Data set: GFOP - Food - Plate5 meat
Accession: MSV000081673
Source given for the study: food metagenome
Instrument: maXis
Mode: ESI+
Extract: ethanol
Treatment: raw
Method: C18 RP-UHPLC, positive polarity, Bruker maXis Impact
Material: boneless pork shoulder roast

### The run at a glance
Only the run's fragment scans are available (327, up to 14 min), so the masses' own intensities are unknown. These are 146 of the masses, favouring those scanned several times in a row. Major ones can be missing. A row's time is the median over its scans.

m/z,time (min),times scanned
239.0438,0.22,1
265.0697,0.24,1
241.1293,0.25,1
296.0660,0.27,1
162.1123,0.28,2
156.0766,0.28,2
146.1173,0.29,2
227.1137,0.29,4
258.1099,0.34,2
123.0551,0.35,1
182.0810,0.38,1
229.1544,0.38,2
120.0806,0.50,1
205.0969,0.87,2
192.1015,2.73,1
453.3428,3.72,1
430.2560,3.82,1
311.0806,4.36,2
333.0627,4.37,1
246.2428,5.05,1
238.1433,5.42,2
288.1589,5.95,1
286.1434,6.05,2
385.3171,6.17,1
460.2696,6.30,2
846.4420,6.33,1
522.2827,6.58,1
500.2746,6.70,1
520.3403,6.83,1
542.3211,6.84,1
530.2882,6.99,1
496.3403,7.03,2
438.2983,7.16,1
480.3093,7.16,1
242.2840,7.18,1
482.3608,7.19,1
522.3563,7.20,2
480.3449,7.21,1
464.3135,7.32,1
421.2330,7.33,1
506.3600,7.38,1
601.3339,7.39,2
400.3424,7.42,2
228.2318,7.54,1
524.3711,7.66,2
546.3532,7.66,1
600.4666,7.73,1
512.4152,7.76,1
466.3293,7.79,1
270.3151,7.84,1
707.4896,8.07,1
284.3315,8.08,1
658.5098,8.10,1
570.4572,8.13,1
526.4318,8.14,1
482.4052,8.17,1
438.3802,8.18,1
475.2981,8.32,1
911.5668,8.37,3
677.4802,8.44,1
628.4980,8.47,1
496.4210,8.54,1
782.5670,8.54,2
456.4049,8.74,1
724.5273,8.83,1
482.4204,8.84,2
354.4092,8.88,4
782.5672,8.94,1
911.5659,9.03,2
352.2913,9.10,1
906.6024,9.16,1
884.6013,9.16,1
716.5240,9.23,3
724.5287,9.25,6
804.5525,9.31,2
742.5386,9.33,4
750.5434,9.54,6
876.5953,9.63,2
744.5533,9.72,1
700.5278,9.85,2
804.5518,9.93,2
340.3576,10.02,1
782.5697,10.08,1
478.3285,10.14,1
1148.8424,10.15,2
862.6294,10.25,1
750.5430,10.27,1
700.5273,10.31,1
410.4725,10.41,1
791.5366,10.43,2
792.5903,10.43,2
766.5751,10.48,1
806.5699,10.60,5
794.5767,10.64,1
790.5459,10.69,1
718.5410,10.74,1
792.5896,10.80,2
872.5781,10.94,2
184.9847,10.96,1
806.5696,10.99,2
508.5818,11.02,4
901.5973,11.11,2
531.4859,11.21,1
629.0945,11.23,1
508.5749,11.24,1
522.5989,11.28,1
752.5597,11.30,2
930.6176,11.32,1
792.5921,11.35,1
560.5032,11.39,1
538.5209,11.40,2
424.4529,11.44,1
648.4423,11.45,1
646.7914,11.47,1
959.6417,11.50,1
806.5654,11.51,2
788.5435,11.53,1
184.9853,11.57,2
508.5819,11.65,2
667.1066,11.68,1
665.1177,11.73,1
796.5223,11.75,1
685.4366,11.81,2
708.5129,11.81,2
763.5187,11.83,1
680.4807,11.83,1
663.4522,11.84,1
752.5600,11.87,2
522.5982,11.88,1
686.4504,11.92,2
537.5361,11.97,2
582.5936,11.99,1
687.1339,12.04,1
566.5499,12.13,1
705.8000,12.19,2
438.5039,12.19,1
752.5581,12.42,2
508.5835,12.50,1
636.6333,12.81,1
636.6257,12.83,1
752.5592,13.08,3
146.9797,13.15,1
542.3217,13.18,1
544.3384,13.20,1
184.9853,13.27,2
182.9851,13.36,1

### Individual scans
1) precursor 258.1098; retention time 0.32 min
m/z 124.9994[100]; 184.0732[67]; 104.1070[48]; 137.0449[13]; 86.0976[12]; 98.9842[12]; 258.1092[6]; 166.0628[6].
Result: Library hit: Glycero-3-phosphocholine; C8H20NO6P; [M+H]+; C[N+](C)(C)CCOP(=O)([O-])OCC(O)CO. (Lipids and lipid-like molecules > Glycerophospholipids).
Peak assignments: 258.1092 C8H21NO6P+ (precursor); 166.0628 C5H13NO3P+ from *P(=O)([O-])OCC[N+](C)(C)C; 124.9994 C2H6O4P+; 104.1070 C5H14NO+ choline; 98.9842 H4O4P+

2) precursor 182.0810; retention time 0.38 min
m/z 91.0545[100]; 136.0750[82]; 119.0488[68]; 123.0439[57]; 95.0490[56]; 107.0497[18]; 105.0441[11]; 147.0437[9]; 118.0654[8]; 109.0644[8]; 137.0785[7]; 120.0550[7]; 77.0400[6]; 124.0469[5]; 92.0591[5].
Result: Neutral formula C9H11NO3 ([M+H]+); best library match Tyrosine, SMILES c1cc(O)ccc1CC(N)C(=O)O. Belongs to Carboxylic acids and derivatives.
Peak assignments: 147.0437 C9H7O2+; 136.0750 C8H10NO+ tyrosine immonium; 123.0439 C7H7O2+; 119.0488 C8H7O+; 118.0654 C8H8N+; 109.0644 C7H9O+ from *Cc1ccc(O)cc1; 107.0497 C7H7O+ hydroxybenzyl; 95.0490 C6H7O+ from *c1ccc(O)cc1; 91.0545 C7H7+ benzyl/tropylium

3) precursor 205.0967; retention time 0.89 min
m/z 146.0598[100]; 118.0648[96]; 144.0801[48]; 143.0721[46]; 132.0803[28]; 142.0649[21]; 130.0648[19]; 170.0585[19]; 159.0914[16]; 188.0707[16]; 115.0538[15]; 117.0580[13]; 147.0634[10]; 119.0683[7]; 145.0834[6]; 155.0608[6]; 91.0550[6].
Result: Level 2: Tryptophan | C11H12N2O2 | [M+H]+ | [nH]1cc(CC(N)C(=O)O)c2ccccc12. Class: Organoheterocyclic compounds / Indoles and derivatives.
Peak assignments: 188.0707 C11H10NO2+; 159.0914 C10H11N2+ tryptophan immonium; 146.0598 C9H8NO+; 144.0801 C10H10N+; 143.0721 C10H9N+•; 142.0649 C10H8N+; 132.0803 C9H10N+ from *Cc1c[nH]c2ccccc12; 130.0648 C9H8N+ indolylmethyl (quinolinium); 118.0648 C8H8N+ from *c1c[nH]c2ccccc12; 117.0580 C8H7N+•; 115.0538 C9H7+; 91.0550 C7H7+

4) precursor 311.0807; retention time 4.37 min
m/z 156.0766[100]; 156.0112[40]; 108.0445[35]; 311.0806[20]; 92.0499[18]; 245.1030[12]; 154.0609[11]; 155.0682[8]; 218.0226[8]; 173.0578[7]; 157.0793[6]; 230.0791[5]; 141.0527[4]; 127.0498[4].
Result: [M+H]+ of C12H14N4O4S, probably Sulfadimethoxine, COc1cc(NS(=O)(=O)c2ccc(N)cc2)nc(OC)n1. (p = 0.79). Class: Benzene and substituted derivatives.
Peak assignments: 311.0806 C12H15N4O4S+ (precursor); 245.1030 C12H13N4O2+; 218.0226 C6H8N3O4S+ from *S(=O)(=O)Nc1cc(OC)nc(OC)n1; 156.0766 C6H10N3O2+ from *Nc1cc(OC)nc(OC)n1; 156.0112 C6H6NO2S+ from *S(=O)(=O)c1ccc(N)cc1; 154.0609 C6H8N3O2+ from *Nc1cc(OC)nc(OC)n1; 127.0498 C5H7N2O2+; 108.0445 C6H6NO+; 92.0499 C6H6N+ from *c1ccc(N)cc1
Structure candidates for C12H14N4O4S [M+H]+, most likely first: Sulfadimethoxine, COc1cc(NS(=O)(=O)c2ccc(N)cc2)nc(OC)n1 0.79; sulphamoprine, COc1cc(OC)nc(NS(=O)(=O)c2ccc(N)cc2)n1 0.09; Sulfadoxine, COc1ncnc(NS(=O)(=O)c2ccc(N)cc2)c1OC 0.05; not listed 0.07

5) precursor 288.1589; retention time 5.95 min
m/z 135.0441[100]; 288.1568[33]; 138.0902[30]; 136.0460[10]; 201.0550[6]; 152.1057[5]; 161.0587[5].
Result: Level 2: Piperanine | C17H21NO3 | [M+H]+ | C(CC=CC(=O)N1CCCCC1)c1ccc2c(c1)OCO2. Belongs to Organoheterocyclic compounds > Benzodioxoles.
Peak assignments: 288.1568 C17H22NO3+ (precursor); 161.0587 C10H9O2+; 135.0441 C8H7O2+ methylenedioxybenzyl or methoxybenzoyl

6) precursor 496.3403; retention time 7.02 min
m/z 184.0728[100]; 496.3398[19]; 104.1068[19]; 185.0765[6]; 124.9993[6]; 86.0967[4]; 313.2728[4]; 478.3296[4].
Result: lysophosphatidylcholine; LPC 16:0; C24H50NO7P; [M+H]+.
Peak assignments: 496.3398 C24H51NO7P+ (precursor); 478.3296 C24H49NO6P+; 313.2728 C19H37O3+; 124.9993 C2H6O4P+; 104.1068 C5H14NO+; 86.0967 C5H12N+

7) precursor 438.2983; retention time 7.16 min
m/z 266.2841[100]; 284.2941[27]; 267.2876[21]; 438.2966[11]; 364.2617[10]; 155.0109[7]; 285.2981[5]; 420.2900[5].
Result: C21H44NO6P, seen as [M+H]+: LPE O-16:1. (ether lysophosphatidylethanolamine).
Peak assignments: 438.2966 C21H45NO6P+ (precursor); 364.2617 C18H39NO4P+; 284.2941 C18H38NO+; 266.2841 C18H36N+; 155.0109 C3H8O5P+

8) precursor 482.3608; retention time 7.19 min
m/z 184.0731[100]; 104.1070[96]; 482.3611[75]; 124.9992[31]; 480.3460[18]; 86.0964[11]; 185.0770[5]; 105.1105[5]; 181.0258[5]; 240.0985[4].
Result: Likely the lipid LPC O-16:0 (C24H52NO6P, [M+H]+). (p = 0.75).
Peak assignments: 482.3611 C24H53NO6P+ (precursor); 240.0985 C8H19NO5P+; 181.0258 C5H10O5P+; 124.9992 C2H6O4P+; 104.1070 C5H14NO+; 86.0964 C5H12N+

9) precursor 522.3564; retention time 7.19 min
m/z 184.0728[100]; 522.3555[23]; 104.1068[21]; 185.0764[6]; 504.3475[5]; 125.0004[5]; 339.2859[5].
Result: LPC 18:1, C26H52NO7P, [M+H]+; lysophosphatidylcholine by its class-specific fragments.
Peak assignments: 522.3555 C26H53NO7P+ (precursor); 125.0004 C2H6O4P+; 104.1068 C5H14NO+

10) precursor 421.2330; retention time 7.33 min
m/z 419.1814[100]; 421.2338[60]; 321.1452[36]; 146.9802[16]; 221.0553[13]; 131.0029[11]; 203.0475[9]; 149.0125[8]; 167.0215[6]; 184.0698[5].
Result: [M+Na]+ of C18H39O7P, probably Tri(butoxyethyl)phosphate, CCCCOCCOP(=O)(OCCOCCCC)OCCOCCCC.

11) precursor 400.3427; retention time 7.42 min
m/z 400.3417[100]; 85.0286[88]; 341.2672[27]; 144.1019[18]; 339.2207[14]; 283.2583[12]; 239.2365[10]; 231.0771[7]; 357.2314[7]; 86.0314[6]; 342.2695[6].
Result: Level 3: CAR 16:0 | C23H45NO4 | [M+H]+.
Peak assignments: 400.3417 C23H46NO4+ (precursor); 341.2672 C20H37O4+; 239.2365 C16H31O+; 144.1019 C7H14NO2+; 85.0286 C4H5O2+

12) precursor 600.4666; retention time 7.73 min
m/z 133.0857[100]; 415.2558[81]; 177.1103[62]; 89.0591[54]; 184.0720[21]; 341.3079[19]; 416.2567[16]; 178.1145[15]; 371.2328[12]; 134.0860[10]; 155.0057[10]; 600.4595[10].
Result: [M+NH4]+ of C30H62O10; probably Polidocanol, CCCCCCCCCCCCOCCOCCOCCOCCOCCOCCOCCOCCOCCO or a near isomer. (p = 0.72). Class: Organooxygen compounds.
Peak assignments: 415.2558 C18H39O10+; 133.0857 C6H13O3+; 89.0591 C4H9O2+

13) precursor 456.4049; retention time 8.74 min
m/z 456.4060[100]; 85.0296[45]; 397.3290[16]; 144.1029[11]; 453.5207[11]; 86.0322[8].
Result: Lipid: CAR 20:0 (C27H53NO4, [M+H]+).
Peak assignments: 456.4060 C27H54NO4+ (precursor); 397.3290 C24H45O4+

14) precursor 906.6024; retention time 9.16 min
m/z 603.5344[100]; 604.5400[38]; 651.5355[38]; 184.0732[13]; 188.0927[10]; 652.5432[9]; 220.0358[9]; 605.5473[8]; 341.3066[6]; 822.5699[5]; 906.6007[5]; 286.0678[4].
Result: [M+H]+ of C47H88NO13P; a weak lead is CCCCCC=CCC=CCCCCCCCC(=O)OC(COC(=O)CCCCCCCCCCCCCCCCC)COP(=O)(O)OCCNCC1(O)OCC(O)C(O)C1O or something close to it. (p = 0.52). Class: Glycerophospholipids.
Peak assignments: 906.6007 C47H89NO13P+ (precursor); 652.5432 C39H75NO4P+; 605.5473 C39H73O4+; 603.5344 C39H71O4+; 286.0678 C8H17NO8P+; 220.0358 C7H11NO5P+
Structure candidates for C47H88NO13P [M+H]+, most likely first: CCCCCC=CCC=CCCCCCCCC(=O)OC(COC(=O)CCCCCCCCCCCCCCCCC)COP(=O)(O)OCCNCC1(O)OCC(O)C(O)C1O 0.29; not listed 0.71

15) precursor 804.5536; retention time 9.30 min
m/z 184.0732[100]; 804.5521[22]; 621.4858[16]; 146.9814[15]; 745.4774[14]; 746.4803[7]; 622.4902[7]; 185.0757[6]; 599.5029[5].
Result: Lipid PC 38:7 (C46H78NO8P, [M+H]+); chains and positions are not fixed. (p = 0.94).
Peak assignments: 745.4774 C43H70O8P+; 599.5029 C39H67O4+

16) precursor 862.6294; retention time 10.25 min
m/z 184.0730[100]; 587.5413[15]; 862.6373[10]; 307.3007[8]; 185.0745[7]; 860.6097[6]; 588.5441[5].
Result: phosphatidylcholine; PC 42:6; C50H88NO8P; [M+H]+.
Peak assignments: 862.6373 C50H89NO8P+ (precursor); 587.5413 C39H71O3+; 307.3007 C21H39O+

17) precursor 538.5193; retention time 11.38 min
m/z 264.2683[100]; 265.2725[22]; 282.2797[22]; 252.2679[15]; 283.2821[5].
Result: [M+H]+ of Cer 18:1;O2/16:0, C34H67NO3 (rule-based lipid annotation).
Peak assignments: 282.2797 C18H36NO+; 264.2683 C18H34N+; 252.2679 C17H34N+

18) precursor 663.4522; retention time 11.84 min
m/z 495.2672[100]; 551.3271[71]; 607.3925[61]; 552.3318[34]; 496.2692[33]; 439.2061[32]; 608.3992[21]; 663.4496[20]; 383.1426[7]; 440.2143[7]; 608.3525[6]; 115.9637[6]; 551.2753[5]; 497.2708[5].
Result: C42H63O4P, seen as [M+H]+. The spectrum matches Tris(2,4-di-tert-butylphenyl)phosphate, CC(C)(C)c1ccc(OP(=O)(Oc2ccc(C(C)(C)C)cc2C(C)(C)C)Oc2ccc(C(C)(C)C)cc2C(C)(C)C)c(C(C)(C)C)c1 (MSI level 2). (Organic phosphoric acids and derivatives).
Peak assignments: 663.4496 C42H64O4P+ (precursor); 608.3992 C38H57O4P+•; 607.3925 C38H56O4P+; 551.3271 C34H48O4P+; 495.2672 C30H40O4P+; 383.1426 C22H24O4P+

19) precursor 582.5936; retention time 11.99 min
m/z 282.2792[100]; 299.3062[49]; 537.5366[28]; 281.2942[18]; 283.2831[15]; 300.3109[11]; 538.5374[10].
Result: [M+NH4]+ of C36H72N2O2; probably N-[2-(hexadecanoylamino)ethyl]octadecanamide, CCCCCCCCCCCCCCCCCC(=O)NCCNC(=O)CCCCCCCCCCCCCCC or a near isomer. (p = 0.71).
Peak assignments: 537.5366 C34H69N2O2+; 299.3062 C18H39N2O+; 282.2792 C18H36NO+; 281.2942 C18H37N2+

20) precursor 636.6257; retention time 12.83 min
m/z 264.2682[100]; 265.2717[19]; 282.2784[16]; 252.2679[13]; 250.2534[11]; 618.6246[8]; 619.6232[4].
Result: Cer 18:1;O2/23:0, C41H81NO3, [M+H]+; ceramide by its class-specific fragments. Double-bond positions are not determined.
Peak assignments: 282.2784 C18H36NO+; 264.2682 C18H34N+; 252.2679 C17H34N+; 250.2534 C17H32N+

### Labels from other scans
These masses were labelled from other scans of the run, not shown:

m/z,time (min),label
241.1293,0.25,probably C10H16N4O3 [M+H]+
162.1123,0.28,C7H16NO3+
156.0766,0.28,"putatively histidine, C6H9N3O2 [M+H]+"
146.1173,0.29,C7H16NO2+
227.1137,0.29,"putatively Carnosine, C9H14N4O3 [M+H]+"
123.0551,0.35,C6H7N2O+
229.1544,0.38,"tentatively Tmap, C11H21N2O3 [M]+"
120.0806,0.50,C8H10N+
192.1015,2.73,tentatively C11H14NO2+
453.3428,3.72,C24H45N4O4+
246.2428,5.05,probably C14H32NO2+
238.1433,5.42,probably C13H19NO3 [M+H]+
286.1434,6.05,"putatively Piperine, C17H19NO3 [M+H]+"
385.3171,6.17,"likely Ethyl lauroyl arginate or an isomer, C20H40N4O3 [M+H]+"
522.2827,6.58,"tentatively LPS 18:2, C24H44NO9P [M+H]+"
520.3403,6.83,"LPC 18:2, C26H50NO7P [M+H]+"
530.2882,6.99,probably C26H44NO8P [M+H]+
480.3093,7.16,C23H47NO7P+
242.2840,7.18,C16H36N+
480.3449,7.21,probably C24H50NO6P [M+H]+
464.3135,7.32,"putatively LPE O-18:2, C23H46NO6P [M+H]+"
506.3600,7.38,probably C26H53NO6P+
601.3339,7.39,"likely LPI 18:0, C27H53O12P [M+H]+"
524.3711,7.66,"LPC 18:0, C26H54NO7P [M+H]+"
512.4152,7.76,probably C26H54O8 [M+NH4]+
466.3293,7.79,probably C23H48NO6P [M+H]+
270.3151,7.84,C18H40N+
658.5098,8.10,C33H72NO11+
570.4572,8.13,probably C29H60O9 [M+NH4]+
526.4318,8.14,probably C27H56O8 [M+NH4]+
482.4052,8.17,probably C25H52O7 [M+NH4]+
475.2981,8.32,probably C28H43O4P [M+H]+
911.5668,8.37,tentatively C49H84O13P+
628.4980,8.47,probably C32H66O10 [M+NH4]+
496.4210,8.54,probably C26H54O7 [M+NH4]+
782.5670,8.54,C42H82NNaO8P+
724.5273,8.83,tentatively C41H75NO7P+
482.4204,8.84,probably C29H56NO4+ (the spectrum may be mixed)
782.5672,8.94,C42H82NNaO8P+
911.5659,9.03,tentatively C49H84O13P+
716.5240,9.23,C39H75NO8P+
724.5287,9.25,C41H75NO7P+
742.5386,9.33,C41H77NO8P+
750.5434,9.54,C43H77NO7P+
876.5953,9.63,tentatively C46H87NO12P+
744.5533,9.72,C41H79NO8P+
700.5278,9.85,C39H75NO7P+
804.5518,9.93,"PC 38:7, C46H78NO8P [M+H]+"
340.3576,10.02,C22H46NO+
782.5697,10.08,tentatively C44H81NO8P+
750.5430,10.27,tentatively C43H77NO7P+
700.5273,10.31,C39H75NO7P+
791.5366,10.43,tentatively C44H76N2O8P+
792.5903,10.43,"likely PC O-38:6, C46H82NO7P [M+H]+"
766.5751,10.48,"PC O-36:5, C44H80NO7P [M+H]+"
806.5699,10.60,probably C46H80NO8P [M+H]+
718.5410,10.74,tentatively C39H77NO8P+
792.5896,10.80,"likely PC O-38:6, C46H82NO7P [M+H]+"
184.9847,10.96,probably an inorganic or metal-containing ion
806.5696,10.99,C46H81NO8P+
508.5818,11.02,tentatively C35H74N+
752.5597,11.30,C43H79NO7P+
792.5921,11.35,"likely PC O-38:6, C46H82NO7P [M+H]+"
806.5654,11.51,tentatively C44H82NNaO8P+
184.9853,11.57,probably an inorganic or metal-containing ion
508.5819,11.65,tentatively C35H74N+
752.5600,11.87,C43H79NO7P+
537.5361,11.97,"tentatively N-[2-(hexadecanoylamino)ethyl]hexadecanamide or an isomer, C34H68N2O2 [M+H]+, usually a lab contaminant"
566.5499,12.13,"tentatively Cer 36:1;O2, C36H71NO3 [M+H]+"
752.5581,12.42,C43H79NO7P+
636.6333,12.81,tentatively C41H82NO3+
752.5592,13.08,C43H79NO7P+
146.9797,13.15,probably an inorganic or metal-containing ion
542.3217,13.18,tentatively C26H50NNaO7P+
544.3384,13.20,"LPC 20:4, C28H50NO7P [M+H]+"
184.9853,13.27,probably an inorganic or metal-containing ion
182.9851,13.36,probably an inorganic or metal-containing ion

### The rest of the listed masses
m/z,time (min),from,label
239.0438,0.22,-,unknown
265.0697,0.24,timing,probably [M+K]+ of the molecule that gives 227.1137 (putatively Carnosine)
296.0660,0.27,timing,probably [M+K]+ of the molecule that gives 258.1099 (putatively Glycero-3-phosphocholine)
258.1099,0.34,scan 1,"putatively Glycero-3-phosphocholine, C8H20NO6P [M+H]+"
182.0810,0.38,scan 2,"putatively Tyrosine, C9H11NO3 [M+H]+"
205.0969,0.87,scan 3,"putatively Tryptophan, C11H12N2O2 [M+H]+"
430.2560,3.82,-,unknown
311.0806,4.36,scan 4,"likely Sulfadimethoxine, C12H14N4O4S [M+H]+, often an added standard"
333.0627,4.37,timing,"probably [M+Na]+ of the molecule that gives 311.0806 (likely Sulfadimethoxine), often an added standard"
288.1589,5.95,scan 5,"putatively Piperanine, C17H21NO3 [M+H]+"
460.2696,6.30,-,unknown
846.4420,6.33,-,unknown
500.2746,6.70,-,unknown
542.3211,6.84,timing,probably [M+Na]+ of the molecule that gives 520.3403 (LPC 18:2)
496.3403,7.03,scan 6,"LPC 16:0, C24H50NO7P [M+H]+"
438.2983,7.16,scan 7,"putatively LPE O-16:1, C21H44NO6P [M+H]+"
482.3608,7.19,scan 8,"likely LPC O-16:0, C24H52NO6P [M+H]+"
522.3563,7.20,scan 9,"LPC 18:1, C26H52NO7P [M+H]+"
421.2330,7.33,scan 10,"likely Tri(butoxyethyl)phosphate, C18H39O7P [M+Na]+, usually a lab contaminant"
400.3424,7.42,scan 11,"CAR 16:0, C23H45NO4 [M+H]+"
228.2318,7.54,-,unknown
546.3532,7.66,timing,probably [M+Na]+ of the molecule that gives 524.3711 (LPC 18:0)
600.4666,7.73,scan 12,"likely Polidocanol or an isomer, C30H62O10 [M+NH4]+, usually a lab contaminant"
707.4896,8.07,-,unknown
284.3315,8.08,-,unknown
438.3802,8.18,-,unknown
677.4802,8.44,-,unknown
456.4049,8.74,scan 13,"CAR 20:0, C27H53NO4 [M+H]+"
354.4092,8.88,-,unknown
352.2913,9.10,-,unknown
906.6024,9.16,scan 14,"tentatively CCCCCC=CCC=CCCCCCCCC(=O)OC(COC(=O)CCCCCCCCCCCCCCCCC)COP(=O)(O)OCCNCC1(O)OCC(O)C(O)C1O or an isomer, C47H88NO13P [M+H]+"
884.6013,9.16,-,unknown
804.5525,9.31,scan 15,"PC 38:7, C46H78NO8P [M+H]+"
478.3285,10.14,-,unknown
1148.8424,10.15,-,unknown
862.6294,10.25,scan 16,"PC 42:6, C50H88NO8P [M+H]+"
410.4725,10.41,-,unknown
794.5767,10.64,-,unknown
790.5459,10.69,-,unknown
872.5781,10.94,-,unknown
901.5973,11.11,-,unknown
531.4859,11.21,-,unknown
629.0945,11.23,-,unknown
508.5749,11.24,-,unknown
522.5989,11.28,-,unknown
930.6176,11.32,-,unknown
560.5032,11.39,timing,probably [M+Na]+ of the molecule that gives 538.5209 (Cer 18:1;O2/16:0)
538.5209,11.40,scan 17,"Cer 18:1;O2/16:0, C34H67NO3 [M+H]+"
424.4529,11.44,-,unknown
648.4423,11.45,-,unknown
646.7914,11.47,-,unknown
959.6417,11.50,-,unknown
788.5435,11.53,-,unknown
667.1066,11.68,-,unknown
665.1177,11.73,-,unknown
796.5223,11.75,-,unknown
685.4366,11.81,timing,"probably [M+Na]+ of the molecule that gives 663.4522 (putatively Tris(2,4-di-tert-butylphenyl)phosphate), usually a lab contaminant"
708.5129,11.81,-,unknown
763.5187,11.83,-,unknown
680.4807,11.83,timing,"probably [M+NH4]+ of the molecule that gives 663.4522 (putatively Tris(2,4-di-tert-butylphenyl)phosphate), usually a lab contaminant"
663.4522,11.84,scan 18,"putatively Tris(2,4-di-tert-butylphenyl)phosphate, C42H63O4P [M+H]+, usually a lab contaminant"
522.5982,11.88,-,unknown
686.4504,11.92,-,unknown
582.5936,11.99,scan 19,"likely N-[2-(hexadecanoylamino)ethyl]octadecanamide or an isomer, C36H72N2O2 [M+NH4]+, usually a lab contaminant"
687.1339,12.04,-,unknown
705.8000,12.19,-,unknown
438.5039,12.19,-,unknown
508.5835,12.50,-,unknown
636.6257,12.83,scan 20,"Cer 18:1;O2/23:0, C41H81NO3 [M+H]+"

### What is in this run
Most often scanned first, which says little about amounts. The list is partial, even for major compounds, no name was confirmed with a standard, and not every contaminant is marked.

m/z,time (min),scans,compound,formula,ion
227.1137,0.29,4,putatively Carnosine,C9H14N4O3,[M+H]+
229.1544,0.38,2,tentatively Tmap,C11H21N2O3,[M]+
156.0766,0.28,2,putatively histidine,C6H9N3O2,[M+H]+
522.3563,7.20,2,LPC 18:1,C26H52NO7P,[M+H]+
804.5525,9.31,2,PC 38:7,C46H78NO8P,[M+H]+
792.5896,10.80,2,likely PC O-38:6,C46H82NO7P,[M+H]+
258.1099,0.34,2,putatively Glycero-3-phosphocholine,C8H20NO6P,[M+H]+
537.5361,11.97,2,"tentatively N-[2-(hexadecanoylamino)ethyl]hexadecanamide or an isomer, usually a lab contaminant",C34H68N2O2,[M+H]+
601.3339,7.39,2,likely LPI 18:0,C27H53O12P,[M+H]+
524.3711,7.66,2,LPC 18:0,C26H54NO7P,[M+H]+
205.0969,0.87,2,putatively Tryptophan,C11H12N2O2,[M+H]+
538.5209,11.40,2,Cer 18:1;O2/16:0,C34H67NO3,[M+H]+
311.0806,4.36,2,"likely Sulfadimethoxine, often an added standard",C12H14N4O4S,[M+H]+
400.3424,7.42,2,CAR 16:0,C23H45NO4,[M+H]+
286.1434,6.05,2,putatively Piperine,C17H19NO3,[M+H]+
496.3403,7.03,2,LPC 16:0,C24H50NO7P,[M+H]+
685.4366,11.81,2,"putatively Tris(2,4-di-tert-butylphenyl)phosphate, usually a lab contaminant",C42H63O4P,probably [M+Na]+
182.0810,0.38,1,putatively Tyrosine,C9H11NO3,[M+H]+
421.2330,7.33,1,"likely Tri(butoxyethyl)phosphate, usually a lab contaminant",C18H39O7P,[M+Na]+
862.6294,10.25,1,PC 42:6,C50H88NO8P,[M+H]+
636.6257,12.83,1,Cer 18:1;O2/23:0,C41H81NO3,[M+H]+
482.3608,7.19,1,likely LPC O-16:0,C24H52NO6P,[M+H]+
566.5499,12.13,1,tentatively Cer 36:1;O2,C36H71NO3,[M+H]+
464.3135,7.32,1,putatively LPE O-18:2,C23H46NO6P,[M+H]+
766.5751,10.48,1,PC O-36:5,C44H80NO7P,[M+H]+
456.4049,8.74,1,CAR 20:0,C27H53NO4,[M+H]+
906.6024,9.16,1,tentatively CCCCCC=CCC=CCCCCCCCC(=O)OC(COC(=O)CCCCCCCCCCCCCCCCC)COP(=O)(O)OCCNCC1(O)OCC(O)C(O)C1O or an isomer,C47H88NO13P,[M+H]+
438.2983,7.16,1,putatively LPE O-16:1,C21H44NO6P,[M+H]+
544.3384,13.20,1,LPC 20:4,C28H50NO7P,[M+H]+
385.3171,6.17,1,likely Ethyl lauroyl arginate or an isomer,C20H40N4O3,[M+H]+
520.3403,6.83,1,LPC 18:2,C26H50NO7P,[M+H]+
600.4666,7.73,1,"likely Polidocanol or an isomer, usually a lab contaminant",C30H62O10,[M+NH4]+
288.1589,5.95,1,putatively Piperanine,C17H21NO3,[M+H]+
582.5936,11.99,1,"likely N-[2-(hexadecanoylamino)ethyl]octadecanamide or an isomer, usually a lab contaminant",C36H72N2O2,[M+NH4]+
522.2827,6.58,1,tentatively LPS 18:2,C24H44NO9P,[M+H]+